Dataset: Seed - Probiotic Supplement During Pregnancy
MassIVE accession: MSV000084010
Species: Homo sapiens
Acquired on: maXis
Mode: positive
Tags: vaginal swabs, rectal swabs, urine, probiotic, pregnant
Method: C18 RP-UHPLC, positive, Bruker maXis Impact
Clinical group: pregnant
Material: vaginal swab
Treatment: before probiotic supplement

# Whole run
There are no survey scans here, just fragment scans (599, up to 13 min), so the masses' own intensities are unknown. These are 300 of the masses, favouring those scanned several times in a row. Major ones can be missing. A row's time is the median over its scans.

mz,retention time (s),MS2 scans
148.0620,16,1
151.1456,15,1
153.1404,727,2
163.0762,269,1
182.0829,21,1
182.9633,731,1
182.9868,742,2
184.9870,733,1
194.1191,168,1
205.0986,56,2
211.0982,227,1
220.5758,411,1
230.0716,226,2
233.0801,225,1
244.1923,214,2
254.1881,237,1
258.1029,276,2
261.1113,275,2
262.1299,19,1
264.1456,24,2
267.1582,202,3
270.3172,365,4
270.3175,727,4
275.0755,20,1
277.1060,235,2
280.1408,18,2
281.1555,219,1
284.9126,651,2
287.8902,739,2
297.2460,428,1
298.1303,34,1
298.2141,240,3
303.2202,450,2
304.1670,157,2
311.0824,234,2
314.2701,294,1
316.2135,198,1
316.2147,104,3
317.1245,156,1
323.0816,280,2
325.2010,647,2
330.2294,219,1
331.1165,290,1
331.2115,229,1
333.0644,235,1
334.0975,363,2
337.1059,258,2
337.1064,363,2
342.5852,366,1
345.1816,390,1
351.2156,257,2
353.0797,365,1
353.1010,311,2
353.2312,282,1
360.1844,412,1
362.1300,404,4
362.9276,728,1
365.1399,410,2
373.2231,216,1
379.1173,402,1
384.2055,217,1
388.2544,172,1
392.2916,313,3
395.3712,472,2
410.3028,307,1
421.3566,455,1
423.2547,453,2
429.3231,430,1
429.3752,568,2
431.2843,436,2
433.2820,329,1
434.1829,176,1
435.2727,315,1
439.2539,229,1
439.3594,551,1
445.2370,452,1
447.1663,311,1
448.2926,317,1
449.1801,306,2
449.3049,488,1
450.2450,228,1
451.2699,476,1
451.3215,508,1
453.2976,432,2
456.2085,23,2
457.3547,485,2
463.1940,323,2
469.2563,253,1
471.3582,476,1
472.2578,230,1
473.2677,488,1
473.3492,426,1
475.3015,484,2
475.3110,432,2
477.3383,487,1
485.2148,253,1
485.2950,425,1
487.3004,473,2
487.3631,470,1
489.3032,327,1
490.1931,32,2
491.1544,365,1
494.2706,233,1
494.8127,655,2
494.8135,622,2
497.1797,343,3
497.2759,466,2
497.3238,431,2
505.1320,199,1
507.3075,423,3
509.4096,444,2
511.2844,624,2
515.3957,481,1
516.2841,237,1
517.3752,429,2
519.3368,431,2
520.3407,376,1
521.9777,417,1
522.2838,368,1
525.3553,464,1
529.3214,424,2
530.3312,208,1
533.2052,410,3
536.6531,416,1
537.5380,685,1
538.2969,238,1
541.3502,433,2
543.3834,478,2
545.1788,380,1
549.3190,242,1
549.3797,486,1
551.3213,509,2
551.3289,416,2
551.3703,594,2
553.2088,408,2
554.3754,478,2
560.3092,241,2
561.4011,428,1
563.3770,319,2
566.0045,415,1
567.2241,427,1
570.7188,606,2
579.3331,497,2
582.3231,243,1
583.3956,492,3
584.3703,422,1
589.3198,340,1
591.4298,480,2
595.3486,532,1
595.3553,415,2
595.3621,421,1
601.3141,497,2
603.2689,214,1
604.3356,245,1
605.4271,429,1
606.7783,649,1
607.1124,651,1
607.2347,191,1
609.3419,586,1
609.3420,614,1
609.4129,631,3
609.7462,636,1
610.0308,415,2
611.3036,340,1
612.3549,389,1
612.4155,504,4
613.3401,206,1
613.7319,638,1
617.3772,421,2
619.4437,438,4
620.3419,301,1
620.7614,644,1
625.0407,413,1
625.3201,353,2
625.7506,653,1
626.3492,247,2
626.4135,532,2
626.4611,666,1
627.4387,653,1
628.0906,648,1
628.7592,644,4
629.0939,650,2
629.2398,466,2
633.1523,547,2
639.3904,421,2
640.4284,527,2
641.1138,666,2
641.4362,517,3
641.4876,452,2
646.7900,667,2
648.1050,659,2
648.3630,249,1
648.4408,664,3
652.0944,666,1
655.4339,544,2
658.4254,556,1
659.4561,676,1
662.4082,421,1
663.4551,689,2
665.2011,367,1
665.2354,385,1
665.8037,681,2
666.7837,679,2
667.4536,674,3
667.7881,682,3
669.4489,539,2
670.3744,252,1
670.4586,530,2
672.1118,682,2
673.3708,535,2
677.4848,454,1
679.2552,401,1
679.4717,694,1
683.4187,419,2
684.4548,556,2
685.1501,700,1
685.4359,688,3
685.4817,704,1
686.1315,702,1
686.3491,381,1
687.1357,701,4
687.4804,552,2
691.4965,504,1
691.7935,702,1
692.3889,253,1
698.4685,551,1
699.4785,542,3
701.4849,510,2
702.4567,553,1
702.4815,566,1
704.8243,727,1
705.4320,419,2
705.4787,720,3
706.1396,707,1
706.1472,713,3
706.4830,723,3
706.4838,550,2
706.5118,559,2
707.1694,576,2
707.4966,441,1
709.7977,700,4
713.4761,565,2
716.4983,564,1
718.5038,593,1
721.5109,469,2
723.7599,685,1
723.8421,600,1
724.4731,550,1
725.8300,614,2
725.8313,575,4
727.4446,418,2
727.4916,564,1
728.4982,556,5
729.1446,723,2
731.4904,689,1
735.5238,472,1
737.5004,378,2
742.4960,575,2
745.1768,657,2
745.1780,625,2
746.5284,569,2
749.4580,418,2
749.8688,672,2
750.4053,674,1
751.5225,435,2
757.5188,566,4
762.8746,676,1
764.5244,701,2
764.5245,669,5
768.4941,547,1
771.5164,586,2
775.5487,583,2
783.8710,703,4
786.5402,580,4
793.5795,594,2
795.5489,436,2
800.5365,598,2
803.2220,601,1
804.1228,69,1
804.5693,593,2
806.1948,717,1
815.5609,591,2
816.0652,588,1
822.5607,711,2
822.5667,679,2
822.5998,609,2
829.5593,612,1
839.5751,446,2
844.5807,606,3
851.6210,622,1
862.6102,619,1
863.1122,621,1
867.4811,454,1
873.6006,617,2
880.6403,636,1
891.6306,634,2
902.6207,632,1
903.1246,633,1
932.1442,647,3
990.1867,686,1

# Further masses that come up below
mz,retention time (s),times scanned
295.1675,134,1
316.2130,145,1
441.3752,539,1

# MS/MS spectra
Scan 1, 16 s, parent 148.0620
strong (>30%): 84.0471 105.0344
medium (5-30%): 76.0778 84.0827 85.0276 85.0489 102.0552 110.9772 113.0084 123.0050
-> Likely glutamic acid, NC(CCC(=O)O)C(=O)O (C5H9NO4, [M+H]+). Class: Carboxylic acids and derivatives.
Ranked candidates for C5H9NO4 [M+H]+: 0.71 glutamic acid, NC(CCC(=O)O)C(=O)O; 0.05 5-Hydroxy-4-oxo-norvaline, NC(CC(=O)CO)C(=O)O; 0.04 2-amino-3-(3-hydroxyoxiran-2-yl)propanoic acid, NC(CC1OC1O)C(=O)O; 0.20 none of these
Peak assignments: 76.0778: C3H10NO+ loss of C2O3; 84.0471: C4H6NO+ loss of CH2O2 + H2O; 85.0276: C4H5O2+ loss of CH5NO2; 102.0552: C4H8NO2+ loss of CH2O2

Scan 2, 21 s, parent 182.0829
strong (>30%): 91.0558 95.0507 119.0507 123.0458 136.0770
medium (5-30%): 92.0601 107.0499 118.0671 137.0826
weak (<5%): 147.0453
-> Putatively Tyrosine (C9H11NO3, [M+H]+): NC(Cc1ccc(O)cc1)C(=O)O. Class: Organic acids and derivatives / Carboxylic acids and derivatives.
Peak assignments: 91.0558: C7H7+ benzyl/tropylium; 95.0507: C6H7O+ from *c1ccc(O)cc1; 107.0499: C7H7O+ hydroxybenzyl; 119.0507: C8H7O+ loss of CH5NO2; 123.0458: C7H7O2+ loss of C2H5NO; 136.0770: C8H10NO+ tyrosine immonium

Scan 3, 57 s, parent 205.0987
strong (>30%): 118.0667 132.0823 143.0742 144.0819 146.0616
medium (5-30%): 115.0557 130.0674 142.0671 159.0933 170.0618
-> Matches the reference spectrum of Tryptophan. Formula C11H12N2O2, ion [M+H]+, structure [nH]1cc(CC(N)C(=O)O)c2ccccc12.
Peak assignments: 115.0557: C9H7+ loss of C2H6N2O2; 118.0667: C8H8N+ from *c1c[nH]c2ccccc12; 130.0674: C9H8N+ indolylmethyl (quinolinium); 132.0823: C9H10N+ from *Cc1c[nH]c2ccccc12; 142.0671: C10H8N+ loss of CH5NO2; 144.0819: C10H10N+ loss of CH3NO2; 146.0616: C9H8NO+ loss of C2H5NO; 159.0933: C10H11N2+ tryptophan immonium; 170.0618: C11H8NO+ loss of H2O + NH3

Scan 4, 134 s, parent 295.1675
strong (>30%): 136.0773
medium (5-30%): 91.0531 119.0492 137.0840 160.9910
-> H-Tyr-Leu-OH, CC(C)CC(NC(=O)C(N)Cc1ccc(O)cc1)C(=O)O or a close isomer (C15H22N2O4, [M+H]+). Class: Carboxylic acids and derivatives.
Ranked candidates for C15H22N2O4 [M+H]+: 0.41 H-Tyr-Leu-OH, CC(C)CC(NC(=O)C(N)Cc1ccc(O)cc1)C(=O)O; 0.09 H-Tyr-Ile-OH, CCC(C)C(NC(=O)C(N)Cc1ccc(O)cc1)C(=O)O; 0.50 none of these
Peak assignments: 119.0492: C8H7O+; 136.0773: C8H10NO+; 137.0840: C5H13O4+

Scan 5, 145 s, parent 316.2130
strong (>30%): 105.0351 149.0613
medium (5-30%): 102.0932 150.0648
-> A weak lead: CAR 9:1;O, C16H29NO5, [M+H]+. A better scan would help confirm this.
Peak assignments: 102.0932: C5H12NO+; 105.0351: C7H5O+; 149.0613: C9H9O2+

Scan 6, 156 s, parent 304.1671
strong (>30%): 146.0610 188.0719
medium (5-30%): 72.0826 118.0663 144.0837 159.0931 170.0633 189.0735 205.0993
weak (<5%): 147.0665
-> Formula C16H21N3O3, ion [M+H]+. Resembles Val-trp (c12ccccc1c(CC(NC(=O)C(N)C(C)C)C(=O)O)c[nH]2) but not peak for peak; possibly an isomer. Class: Organic acids and derivatives > Carboxylic acids and derivatives.
Peak assignments: 72.0826: C4H10N+; 144.0837: C10H10N+; 146.0610: C9H8NO+; 159.0931: C10H11N2+; 170.0633: C11H8NO+; 188.0719: C11H10NO2+; 205.0993: C11H13N2O2+ loss of C5H9NO

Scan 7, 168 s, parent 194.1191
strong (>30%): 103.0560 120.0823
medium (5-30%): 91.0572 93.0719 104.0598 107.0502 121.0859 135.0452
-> Tentatively Ethyl L-phenylalanate, CCOC(=O)C(N)Cc1ccccc1 (C11H15NO2, [M+H]+). Class: Carboxylic acids and derivatives.
Ranked candidates for C11H15NO2 [M+H]+: 0.63 Ethyl L-phenylalanate, CCOC(=O)C(N)Cc1ccccc1; 0.37 none of these
Peak assignments: 93.0719: C7H9+; 103.0560: C8H7+ loss of C3H9NO2; 107.0502: C7H7O+ loss of C4H9NO; 120.0823: C8H10N+ loss of C3H6O2; 135.0452: C8H7O2+ loss of C3H9N

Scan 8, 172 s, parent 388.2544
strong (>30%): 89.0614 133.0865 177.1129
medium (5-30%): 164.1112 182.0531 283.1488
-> Likely Octaethylene glycol, OCCOCCOCCOCCOCCOCCOCCOCCO (C16H34O9, [M+NH4]+). Class: Organooxygen compounds.
Ranked candidates for C16H34O9 [M+NH4]+: 0.88 Octaethylene glycol, OCCOCCOCCOCCOCCOCCOCCOCCO; 0.12 none of these
Peak assignments: 89.0614: C4H9O2+ from *CCOCCO; 133.0865: C6H13O3+ from *CCOCCOCCO; 177.1129: C8H17O4+ from *CCOCCOCCOCCO

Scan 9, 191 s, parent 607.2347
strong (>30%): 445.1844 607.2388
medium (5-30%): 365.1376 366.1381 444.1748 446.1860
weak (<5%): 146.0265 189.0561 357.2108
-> [M+Na]+ of C28H40O13; a weak lead is COc1cc(CC(CO)C(CO)Cc2cc(OC)c(OC3OC(CO)C(O)C(O)C3O)c(OC)c2)cc(OC)c1O or something close to it.
Ranked candidates for C28H40O13 [M+Na]+: 0.41 COc1cc(CC(CO)C(CO)Cc2cc(OC)c(OC3OC(CO)C(O)C(O)C3O)c(OC)c2)cc(OC)c1O; 0.18 COc1cc(CC(CO)C(COC2OC(CO)C(O)C(O)C2O)Cc2cc(OC)c(O)c(OC)c2)cc(OC)c1O; 0.03 COCC(Cc1cc(OC)c(O)c(OC)c1)C(COC1OC(CO)C(O)C(O)C1O)Cc1cc(O)c(O)c(OC)c1; 0.38 none of these
Peak assignments: 365.1376: C20H22NaO5+; 445.1844: C22H30NaO8+; 607.2388: C28H40NaO13+ precursor

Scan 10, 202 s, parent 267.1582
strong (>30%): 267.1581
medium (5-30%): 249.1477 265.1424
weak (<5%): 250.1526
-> [M+Na]+ of C13H24O4; a weak lead is Brassylic acid, O=C(O)CCCCCCCCCCCC(=O)O or something close to it.
Ranked candidates for C13H24O4 [M+Na]+: 0.41 Brassylic acid, O=C(O)CCCCCCCCCCCC(=O)O; 0.03 7-Megastigmene-3,5,6,9-tetraol, CC(O)C=CC1(O)C(C)(C)CC(O)CC1(C)O; 0.56 none of these
Peak assignments: 249.1477: C13H22NaO3+ loss of H2O; 267.1581: C13H24NaO4+ precursor

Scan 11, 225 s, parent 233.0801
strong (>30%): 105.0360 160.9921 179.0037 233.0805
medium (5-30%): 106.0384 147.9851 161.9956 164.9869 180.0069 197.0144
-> Likely 2-(2-Hydroxyethoxy)ethyl benzoate, O=C(OCCOCCO)c1ccccc1 (C11H14O4, [M+Na]+).

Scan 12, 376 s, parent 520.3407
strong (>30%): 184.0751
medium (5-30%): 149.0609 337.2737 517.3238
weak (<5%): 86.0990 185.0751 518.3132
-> Probably LPC 18:2, C26H50NO7P, as [M+H]+.
Peak assignments: 86.0990: C5H12N+; 149.0609: C9H9O2+; 184.0751: C5H15NO4P+; 337.2737: C21H37O3+

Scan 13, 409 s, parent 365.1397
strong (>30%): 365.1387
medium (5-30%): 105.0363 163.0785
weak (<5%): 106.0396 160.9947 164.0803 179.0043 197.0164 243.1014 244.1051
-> Tentatively Di(propylene glycol) dibenzoate, CC(COCC(C)OC(=O)c1ccccc1)OC(=O)c1ccccc1 (C20H22O5, [M+Na]+). Class: Benzene and substituted derivatives.
Ranked candidates for C20H22O5 [M+Na]+: 0.54 Di(propylene glycol) dibenzoate, CC(COCC(C)OC(=O)c1ccccc1)OC(=O)c1ccccc1; 0.16 2-(2-benzoyloxypropoxy)propyl benzoate, CC(COC(=O)c1ccccc1)OCC(C)OC(=O)c1ccccc1; 0.07 2-(1-benzoyloxypropan-2-yloxy)propyl benzoate, CC(COC(=O)c1ccccc1)OC(C)COC(=O)c1ccccc1; 0.23 none of these
Peak assignments: 105.0363: C7H5O+; 163.0785: C10H11O2+; 365.1387: C20H22NaO5+ precursor

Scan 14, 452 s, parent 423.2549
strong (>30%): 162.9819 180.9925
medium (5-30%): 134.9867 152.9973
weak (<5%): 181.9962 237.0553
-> Tentatively dibutyl 2-dibutoxyphosphorylbutanedioate, CCCCOC(=O)CC(C(=O)OCCCC)P(=O)(OCCCC)OCCCC (C20H39O7P, [M+H]+). Class: Organic phosphonic acids and derivatives.
Ranked candidates for C20H39O7P [M+H]+: 0.64 dibutyl 2-dibutoxyphosphorylbutanedioate, CCCCOC(=O)CC(C(=O)OCCCC)P(=O)(OCCCC)OCCCC; 0.36 none of these
Peak assignments: 134.9867: C3H4O4P+; 152.9973: C3H6O5P+; 162.9819: C4H4O5P+; 180.9925: C4H6O6P+; 237.0553: C8H14O6P+

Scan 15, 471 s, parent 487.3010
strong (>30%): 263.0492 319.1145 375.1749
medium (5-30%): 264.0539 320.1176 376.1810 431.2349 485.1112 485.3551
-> Tentatively CC(C)(C)c1cc2c(c(C(C)(C)C)c1)OP(=O)(O)Oc1c(cc(C(C)(C)C)cc1C(C)(C)C)C2 (C29H43O4P, [M+H]+).
Ranked candidates for C29H43O4P [M+H]+: 0.58 CC(C)(C)c1cc2c(c(C(C)(C)C)c1)OP(=O)(O)Oc1c(cc(C(C)(C)C)cc1C(C)(C)C)C2; 0.42 none of these
Peak assignments: 319.1145: C17H20O4P+; 375.1749: C21H28O4P+; 431.2349: C25H36O4P+ loss of C4H8

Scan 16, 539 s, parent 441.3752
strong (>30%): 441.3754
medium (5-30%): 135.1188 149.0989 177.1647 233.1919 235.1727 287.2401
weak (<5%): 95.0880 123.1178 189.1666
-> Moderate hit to 11-oxo-alpha-amyrin, CC1CCC2(C)CCC3(C)C(=CC(=O)C4C5(C)CCC(O)C(C)(C)C5CCC43C)C2C1C; C30H48O2 as [M+H]+. The formula is firmer than the structure. Belongs to Prenol lipids.
Peak assignments: 95.0880: C7H11+; 123.1178: C9H15+; 135.1188: C10H15+; 149.0989: C10H13O+; 177.1647: C13H21+; 189.1666: C14H21+; 233.1919: C16H25O+; 235.1727: C15H23O2+; 287.2401: C20H31O+; 441.3754: C30H49O2+ precursor

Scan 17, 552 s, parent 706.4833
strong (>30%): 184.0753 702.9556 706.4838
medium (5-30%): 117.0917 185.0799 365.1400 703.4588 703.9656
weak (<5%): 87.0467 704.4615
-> Lipid: PC O-32:7 (C40H68NO7P, [M+H]+).
Peak assignments: 87.0467: C4H7O2+; 117.0917: C6H13O2+; 706.4838: C40H69NO7P+ precursor

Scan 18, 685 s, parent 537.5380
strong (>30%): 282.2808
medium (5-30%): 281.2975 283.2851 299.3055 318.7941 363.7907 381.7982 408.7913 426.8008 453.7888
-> [M+H]+ of C34H68N2O2; a weak lead is N-[2-(hexadecanoylamino)ethyl]hexadecanamide, CCCCCCCCCCCCCCCC(=O)NCCNC(=O)CCCCCCCCCCCCCCC or something close to it. Class: Fatty Acyls.
Peak assignments: 281.2975: C18H37N2+; 282.2808: C18H36NO+; 299.3055: C18H39N2O+

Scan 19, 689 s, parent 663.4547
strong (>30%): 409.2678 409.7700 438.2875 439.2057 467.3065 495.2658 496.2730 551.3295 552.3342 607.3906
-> [M+H]+ of C42H63O4P; probably Tris(2,4-di-tert-butylphenyl)phosphate, CC(C)(C)c1ccc(OP(=O)(Oc2ccc(C(C)(C)C)cc2C(C)(C)C)Oc2ccc(C(C)(C)C)cc2C(C)(C)C)c(C(C)(C)C)c1 or a near isomer.

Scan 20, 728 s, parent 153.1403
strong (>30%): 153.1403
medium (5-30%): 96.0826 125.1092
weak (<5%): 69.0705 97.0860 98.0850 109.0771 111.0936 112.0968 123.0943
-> Putatively 1,8-Diazabicyclo[5.4.0]undec-7-ene (C9H16N2, [M+H]+): C1CCC2=NCCCN2CC1.
Peak assignments: 69.0705: C5H9+ loss of C4H8N2; 96.0826: C6H10N+ loss of C3H7N; 111.0936: C6H11N2+ loss of C3H6; 125.1092: C7H13N2+ loss of C2H4; 153.1403: C9H17N2+ precursor

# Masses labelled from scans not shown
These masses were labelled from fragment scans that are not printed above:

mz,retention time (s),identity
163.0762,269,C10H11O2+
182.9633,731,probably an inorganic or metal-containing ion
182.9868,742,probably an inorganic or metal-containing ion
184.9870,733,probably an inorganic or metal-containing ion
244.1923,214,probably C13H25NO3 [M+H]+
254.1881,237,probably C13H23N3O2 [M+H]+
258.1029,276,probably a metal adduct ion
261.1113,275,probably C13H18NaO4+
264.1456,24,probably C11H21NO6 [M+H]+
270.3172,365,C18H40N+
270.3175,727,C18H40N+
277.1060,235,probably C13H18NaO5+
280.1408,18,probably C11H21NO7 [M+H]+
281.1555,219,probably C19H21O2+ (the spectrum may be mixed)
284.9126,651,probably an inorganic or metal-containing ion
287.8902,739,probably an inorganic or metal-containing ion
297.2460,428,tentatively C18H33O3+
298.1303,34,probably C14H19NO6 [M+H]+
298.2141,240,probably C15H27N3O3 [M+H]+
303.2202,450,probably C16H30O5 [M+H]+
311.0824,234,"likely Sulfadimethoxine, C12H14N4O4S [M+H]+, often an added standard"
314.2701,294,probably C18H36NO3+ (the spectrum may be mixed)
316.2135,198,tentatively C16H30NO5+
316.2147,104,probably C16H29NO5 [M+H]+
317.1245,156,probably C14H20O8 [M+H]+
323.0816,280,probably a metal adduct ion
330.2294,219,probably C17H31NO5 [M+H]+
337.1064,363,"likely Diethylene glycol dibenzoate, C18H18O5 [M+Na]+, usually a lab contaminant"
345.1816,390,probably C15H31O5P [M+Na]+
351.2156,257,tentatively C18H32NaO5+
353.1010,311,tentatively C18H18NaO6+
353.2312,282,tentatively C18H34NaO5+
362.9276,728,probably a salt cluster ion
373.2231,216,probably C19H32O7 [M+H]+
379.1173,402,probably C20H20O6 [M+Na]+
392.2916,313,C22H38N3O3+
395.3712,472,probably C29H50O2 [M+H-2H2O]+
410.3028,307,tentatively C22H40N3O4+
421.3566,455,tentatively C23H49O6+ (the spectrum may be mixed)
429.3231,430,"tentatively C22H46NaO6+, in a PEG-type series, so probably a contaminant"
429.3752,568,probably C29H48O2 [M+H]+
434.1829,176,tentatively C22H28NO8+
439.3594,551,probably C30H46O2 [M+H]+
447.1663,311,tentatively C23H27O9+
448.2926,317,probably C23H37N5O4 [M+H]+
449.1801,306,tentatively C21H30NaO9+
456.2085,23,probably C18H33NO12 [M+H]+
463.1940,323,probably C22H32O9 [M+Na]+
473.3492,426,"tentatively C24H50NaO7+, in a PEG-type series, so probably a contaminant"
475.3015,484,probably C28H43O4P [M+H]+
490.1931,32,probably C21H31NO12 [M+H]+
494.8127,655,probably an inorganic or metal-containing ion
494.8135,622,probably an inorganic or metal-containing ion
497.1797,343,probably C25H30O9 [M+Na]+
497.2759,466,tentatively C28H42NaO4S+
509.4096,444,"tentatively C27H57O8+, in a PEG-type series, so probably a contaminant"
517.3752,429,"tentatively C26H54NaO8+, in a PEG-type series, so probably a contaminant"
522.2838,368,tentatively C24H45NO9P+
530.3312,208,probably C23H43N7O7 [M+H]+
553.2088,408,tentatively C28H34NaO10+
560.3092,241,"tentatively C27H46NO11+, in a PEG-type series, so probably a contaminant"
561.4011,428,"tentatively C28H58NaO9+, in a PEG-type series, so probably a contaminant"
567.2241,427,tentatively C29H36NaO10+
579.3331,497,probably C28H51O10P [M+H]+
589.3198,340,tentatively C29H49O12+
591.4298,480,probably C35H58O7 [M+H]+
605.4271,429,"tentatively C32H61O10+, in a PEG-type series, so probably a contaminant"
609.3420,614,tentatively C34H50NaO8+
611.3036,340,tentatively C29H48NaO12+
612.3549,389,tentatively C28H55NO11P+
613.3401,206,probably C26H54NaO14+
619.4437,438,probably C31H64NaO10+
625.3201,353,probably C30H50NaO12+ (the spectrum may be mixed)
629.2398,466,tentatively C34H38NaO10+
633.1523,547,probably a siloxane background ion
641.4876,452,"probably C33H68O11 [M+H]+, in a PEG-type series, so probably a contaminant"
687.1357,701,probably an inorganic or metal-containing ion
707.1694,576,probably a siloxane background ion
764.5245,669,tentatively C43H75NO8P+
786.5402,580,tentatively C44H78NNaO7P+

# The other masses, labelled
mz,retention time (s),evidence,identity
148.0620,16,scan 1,"likely glutamic acid, C5H9NO4 [M+H]+"
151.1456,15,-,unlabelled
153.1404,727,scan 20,"putatively 1,8-Diazabicyclo[5.4.0]undec-7-ene, C9H16N2 [M+H]+, usually a lab contaminant"
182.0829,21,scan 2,"putatively Tyrosine, C9H11NO3 [M+H]+"
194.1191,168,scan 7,"tentatively Ethyl L-phenylalanate, C11H15NO2 [M+H]+"
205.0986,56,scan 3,"putatively Tryptophan, C11H12N2O2 [M+H]+"
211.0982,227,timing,"probably [M+H]+ of the molecule that gives 233.0801 (likely 2-(2-Hydroxyethoxy)ethyl benzoate), usually a lab contaminant"
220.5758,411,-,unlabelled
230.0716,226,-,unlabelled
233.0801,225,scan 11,"likely 2-(2-Hydroxyethoxy)ethyl benzoate, C11H14O4 [M+Na]+, usually a lab contaminant"
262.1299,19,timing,probably [M+H-H2O]+ of the molecule that gives 280.1408 (C11H21NO7)
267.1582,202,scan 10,"tentatively Brassylic acid or an isomer, C13H24O4 [M+Na]+, usually a lab contaminant"
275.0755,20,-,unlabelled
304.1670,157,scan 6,"tentatively Val-trp or an isomer, C16H21N3O3 [M+H]+"
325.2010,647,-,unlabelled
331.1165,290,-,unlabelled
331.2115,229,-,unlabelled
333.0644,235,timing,"probably [M+Na]+ of the molecule that gives 311.0824 (likely Sulfadimethoxine), often an added standard"
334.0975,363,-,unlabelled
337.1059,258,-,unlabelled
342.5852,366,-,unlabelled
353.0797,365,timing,"probably [M+K]+ of the molecule that gives 337.1064 (likely Diethylene glycol dibenzoate), usually a lab contaminant"
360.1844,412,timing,"probably [M+NH4]+ of the molecule that gives 365.1399 (tentatively Di(propylene glycol) dibenzoate), usually a lab contaminant"
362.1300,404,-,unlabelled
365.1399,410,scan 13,"tentatively Di(propylene glycol) dibenzoate, C20H22O5 [M+Na]+, usually a lab contaminant"
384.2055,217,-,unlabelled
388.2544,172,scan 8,"likely Octaethylene glycol, C16H34O9 [M+NH4]+, usually a lab contaminant"
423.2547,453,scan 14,"tentatively dibutyl 2-dibutoxyphosphorylbutanedioate, C20H39O7P [M+H]+, usually a lab contaminant"
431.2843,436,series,"likely a PEG-type polymer or detergent, in a series with steps of C2H4O"
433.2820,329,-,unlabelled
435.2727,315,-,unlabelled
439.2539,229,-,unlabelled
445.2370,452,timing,"probably [M+Na]+ of the molecule that gives 423.2547 (tentatively dibutyl 2-dibutoxyphosphorylbutanedioate), usually a lab contaminant"
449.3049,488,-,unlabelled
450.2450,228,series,"likely a PEG-type polymer or detergent, in a series with steps of C2H4O"
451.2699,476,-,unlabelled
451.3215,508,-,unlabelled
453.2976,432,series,"likely a PEG-type polymer or detergent, in a series with steps of C2H4O"
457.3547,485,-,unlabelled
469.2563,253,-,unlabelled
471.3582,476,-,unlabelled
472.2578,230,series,"likely a PEG-type polymer or detergent, in a series with steps of C2H4O"
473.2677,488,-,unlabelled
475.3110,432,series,"likely a PEG-type polymer or detergent, in a series with steps of C2H4O"
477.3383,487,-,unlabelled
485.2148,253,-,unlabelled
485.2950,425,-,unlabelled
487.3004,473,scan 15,"tentatively CC(C)(C)c1cc2c(c(C(C)(C)C)c1)OP(=O)(O)Oc1c(cc(C(C)(C)C)cc1C(C)(C)C)C2, C29H43O4P [M+H]+, usually a lab contaminant"
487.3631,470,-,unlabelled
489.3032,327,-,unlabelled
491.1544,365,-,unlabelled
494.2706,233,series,"likely a PEG-type polymer or detergent, in a series with steps of C2H4O"
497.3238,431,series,"likely a PEG-type polymer or detergent, in a series with steps of C2H4O"
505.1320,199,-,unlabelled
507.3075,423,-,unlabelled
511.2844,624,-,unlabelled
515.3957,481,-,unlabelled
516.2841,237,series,"likely a PEG-type polymer or detergent, in a series with steps of C2H4O"
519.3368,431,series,"likely a PEG-type polymer or detergent, in a series with steps of C2H4O"
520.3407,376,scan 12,"likely LPC 18:2, C26H50NO7P [M+H]+"
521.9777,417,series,"likely a PEG-type polymer or detergent, in a series with steps of C2H4O"
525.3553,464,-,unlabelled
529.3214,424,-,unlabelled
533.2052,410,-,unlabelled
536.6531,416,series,"likely a PEG-type polymer or detergent, in a series with steps of C2H4O"
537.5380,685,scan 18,"tentatively N-[2-(hexadecanoylamino)ethyl]hexadecanamide or an isomer, C34H68N2O2 [M+H]+, usually a lab contaminant"
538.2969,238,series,"likely a PEG-type polymer or detergent, in a series with steps of C2H4O"
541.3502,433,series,"likely a PEG-type polymer or detergent, in a series with steps of C2H4O"
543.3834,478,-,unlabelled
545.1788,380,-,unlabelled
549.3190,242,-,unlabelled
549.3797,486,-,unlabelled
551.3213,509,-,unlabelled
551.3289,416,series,"likely a PEG-type polymer or detergent, in a series with steps of C2H4O"
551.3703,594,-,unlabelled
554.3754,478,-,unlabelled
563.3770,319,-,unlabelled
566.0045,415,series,"likely a PEG-type polymer or detergent, in a series with steps of C2H4O"
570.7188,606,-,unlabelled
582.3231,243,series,"likely a PEG-type polymer or detergent, in a series with steps of C2H4O"
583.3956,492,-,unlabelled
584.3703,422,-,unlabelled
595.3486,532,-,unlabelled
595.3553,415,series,"likely a PEG-type polymer or detergent, in a series with steps of C2H4O"
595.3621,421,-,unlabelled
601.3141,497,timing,probably [M+Na]+ of the molecule that gives 579.3331 (C28H51O10P)
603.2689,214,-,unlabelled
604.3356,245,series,"likely a PEG-type polymer or detergent, in a series with steps of C2H4O"
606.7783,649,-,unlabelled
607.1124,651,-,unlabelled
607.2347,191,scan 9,"tentatively COc1cc(CC(CO)C(CO)Cc2cc(OC)c(OC3OC(CO)C(O)C(O)C3O)c(OC)c2)cc(OC)c1O or an isomer, C28H40O13 [M+Na]+"
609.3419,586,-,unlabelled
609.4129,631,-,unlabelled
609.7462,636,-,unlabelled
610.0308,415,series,"likely a PEG-type polymer or detergent, in a series with steps of C2H4O"
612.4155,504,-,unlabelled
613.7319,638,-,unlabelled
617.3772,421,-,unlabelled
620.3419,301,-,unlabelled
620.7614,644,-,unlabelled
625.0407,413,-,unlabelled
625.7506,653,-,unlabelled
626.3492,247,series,"likely a PEG-type polymer or detergent, in a series with steps of C2H4O"
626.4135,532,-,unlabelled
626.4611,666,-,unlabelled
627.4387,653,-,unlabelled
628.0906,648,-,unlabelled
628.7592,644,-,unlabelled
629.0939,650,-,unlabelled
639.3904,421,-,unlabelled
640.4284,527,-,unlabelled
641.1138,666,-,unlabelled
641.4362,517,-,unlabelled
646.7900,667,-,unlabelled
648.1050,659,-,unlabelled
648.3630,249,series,"likely a PEG-type polymer or detergent, in a series with steps of C2H4O"
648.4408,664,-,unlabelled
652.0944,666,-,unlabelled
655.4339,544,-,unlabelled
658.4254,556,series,"likely a PEG-type polymer or detergent, in a series with steps of C2H4O"
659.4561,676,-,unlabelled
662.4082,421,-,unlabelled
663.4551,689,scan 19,"likely Tris(2,4-di-tert-butylphenyl)phosphate or an isomer, C42H63O4P [M+H]+, usually a lab contaminant"
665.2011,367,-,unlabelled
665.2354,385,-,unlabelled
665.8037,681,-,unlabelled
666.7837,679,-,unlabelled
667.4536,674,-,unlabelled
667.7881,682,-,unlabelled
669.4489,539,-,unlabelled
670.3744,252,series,"likely a PEG-type polymer or detergent, in a series with steps of C2H4O"
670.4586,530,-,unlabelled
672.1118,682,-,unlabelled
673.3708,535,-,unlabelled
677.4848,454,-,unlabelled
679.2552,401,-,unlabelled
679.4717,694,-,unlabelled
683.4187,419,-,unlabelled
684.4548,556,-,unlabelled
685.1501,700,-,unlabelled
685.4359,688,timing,"probably [M+Na]+ of the molecule that gives 663.4551 (likely Tris(2,4-di-tert-butylphenyl)phosphate or an isomer), usually a lab contaminant"
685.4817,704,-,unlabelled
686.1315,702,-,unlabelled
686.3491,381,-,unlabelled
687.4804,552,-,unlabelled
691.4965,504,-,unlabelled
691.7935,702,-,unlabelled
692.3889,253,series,"likely a PEG-type polymer or detergent, in a series with steps of C2H4O"
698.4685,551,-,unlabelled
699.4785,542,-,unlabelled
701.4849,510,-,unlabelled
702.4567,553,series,"likely a PEG-type polymer or detergent, in a series with steps of C2H4O"
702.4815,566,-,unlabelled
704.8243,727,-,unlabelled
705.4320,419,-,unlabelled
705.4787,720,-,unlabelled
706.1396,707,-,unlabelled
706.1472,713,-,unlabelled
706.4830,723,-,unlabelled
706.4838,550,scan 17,"PC O-32:7, C40H68NO7P [M+H]+"
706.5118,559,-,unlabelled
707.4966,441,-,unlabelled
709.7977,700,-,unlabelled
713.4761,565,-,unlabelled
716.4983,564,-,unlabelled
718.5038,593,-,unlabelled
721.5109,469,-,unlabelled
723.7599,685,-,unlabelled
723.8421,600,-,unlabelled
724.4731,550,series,"likely a PEG-type polymer or detergent, in a series with steps of C2H4O"
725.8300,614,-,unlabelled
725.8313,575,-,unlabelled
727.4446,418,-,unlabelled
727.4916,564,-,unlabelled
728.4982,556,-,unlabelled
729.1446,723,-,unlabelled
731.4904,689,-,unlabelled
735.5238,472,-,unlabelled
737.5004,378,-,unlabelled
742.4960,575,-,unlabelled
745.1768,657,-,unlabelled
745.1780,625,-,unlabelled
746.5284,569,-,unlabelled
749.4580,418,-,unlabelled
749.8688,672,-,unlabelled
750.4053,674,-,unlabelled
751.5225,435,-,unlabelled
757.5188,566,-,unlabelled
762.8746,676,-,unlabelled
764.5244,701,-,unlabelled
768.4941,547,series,"likely a PEG-type polymer or detergent, in a series with steps of C2H4O"
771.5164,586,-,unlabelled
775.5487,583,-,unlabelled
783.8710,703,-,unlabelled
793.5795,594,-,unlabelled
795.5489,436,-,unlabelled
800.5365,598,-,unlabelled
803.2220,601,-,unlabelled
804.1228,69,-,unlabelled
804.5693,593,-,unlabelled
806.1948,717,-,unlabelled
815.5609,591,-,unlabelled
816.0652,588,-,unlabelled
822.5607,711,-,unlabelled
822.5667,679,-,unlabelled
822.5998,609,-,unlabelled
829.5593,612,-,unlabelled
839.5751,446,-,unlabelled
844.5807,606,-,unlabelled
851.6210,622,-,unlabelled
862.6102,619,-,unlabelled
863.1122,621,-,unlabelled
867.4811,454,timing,"probably [2M+Na]+ of the molecule that gives 423.2547 (tentatively dibutyl 2-dibutoxyphosphorylbutanedioate), usually a lab contaminant"
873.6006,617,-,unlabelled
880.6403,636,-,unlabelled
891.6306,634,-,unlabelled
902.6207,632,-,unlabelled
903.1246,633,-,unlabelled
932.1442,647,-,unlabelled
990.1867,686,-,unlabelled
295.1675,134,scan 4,"H-Tyr-Leu-OH or an isomer, C15H22N2O4 [M+H]+"
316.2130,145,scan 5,"tentatively CAR 9:1;O, C16H29NO5 [M+H]+"
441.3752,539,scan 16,"tentatively 11-oxo-alpha-amyrin or an isomer, C30H48O2 [M+H]+"

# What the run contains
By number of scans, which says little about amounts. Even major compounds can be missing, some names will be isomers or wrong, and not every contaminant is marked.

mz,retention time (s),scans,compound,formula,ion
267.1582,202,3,"tentatively Brassylic acid or an isomer, usually a lab contaminant",C13H24O4,[M+Na]+
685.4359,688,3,"likely Tris(2,4-di-tert-butylphenyl)phosphate or an isomer, usually a lab contaminant",C42H63O4P,probably [M+Na]+
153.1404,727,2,"putatively 1,8-Diazabicyclo[5.4.0]undec-7-ene, usually a lab contaminant",C9H16N2,[M+H]+
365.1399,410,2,"tentatively Di(propylene glycol) dibenzoate, usually a lab contaminant",C20H22O5,[M+Na]+
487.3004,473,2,"tentatively CC(C)(C)c1cc2c(c(C(C)(C)C)c1)OP(=O)(O)Oc1c(cc(C(C)(C)C)cc1C(C)(C)C)C2, usually a lab contaminant",C29H43O4P,[M+H]+
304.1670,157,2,tentatively Val-trp or an isomer,C16H21N3O3,[M+H]+
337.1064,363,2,"likely Diethylene glycol dibenzoate, usually a lab contaminant",C18H18O5,[M+Na]+
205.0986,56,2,putatively Tryptophan,C11H12N2O2,[M+H]+
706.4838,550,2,PC O-32:7,C40H68NO7P,[M+H]+
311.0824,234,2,"likely Sulfadimethoxine, often an added standard",C12H14N4O4S,[M+H]+
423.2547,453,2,"tentatively dibutyl 2-dibutoxyphosphorylbutanedioate, usually a lab contaminant",C20H39O7P,[M+H]+
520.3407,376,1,likely LPC 18:2,C26H50NO7P,[M+H]+
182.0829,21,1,putatively Tyrosine,C9H11NO3,[M+H]+
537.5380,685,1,"tentatively N-[2-(hexadecanoylamino)ethyl]hexadecanamide or an isomer, usually a lab contaminant",C34H68N2O2,[M+H]+
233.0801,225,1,"likely 2-(2-Hydroxyethoxy)ethyl benzoate, usually a lab contaminant",C11H14O4,[M+Na]+
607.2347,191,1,tentatively COc1cc(CC(CO)C(CO)Cc2cc(OC)c(OC3OC(CO)C(O)C(O)C3O)c(OC)c2)cc(OC)c1O or an isomer,C28H40O13,[M+Na]+
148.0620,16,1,likely glutamic acid,C5H9NO4,[M+H]+
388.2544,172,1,"likely Octaethylene glycol, usually a lab contaminant",C16H34O9,[M+NH4]+
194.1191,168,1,tentatively Ethyl L-phenylalanate,C11H15NO2,[M+H]+
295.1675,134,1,H-Tyr-Leu-OH or an isomer,C15H22N2O4,[M+H]+
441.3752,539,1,tentatively 11-oxo-alpha-amyrin or an isomer,C30H48O2,[M+H]+
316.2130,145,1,tentatively CAR 9:1;O,C16H29NO5,[M+H]+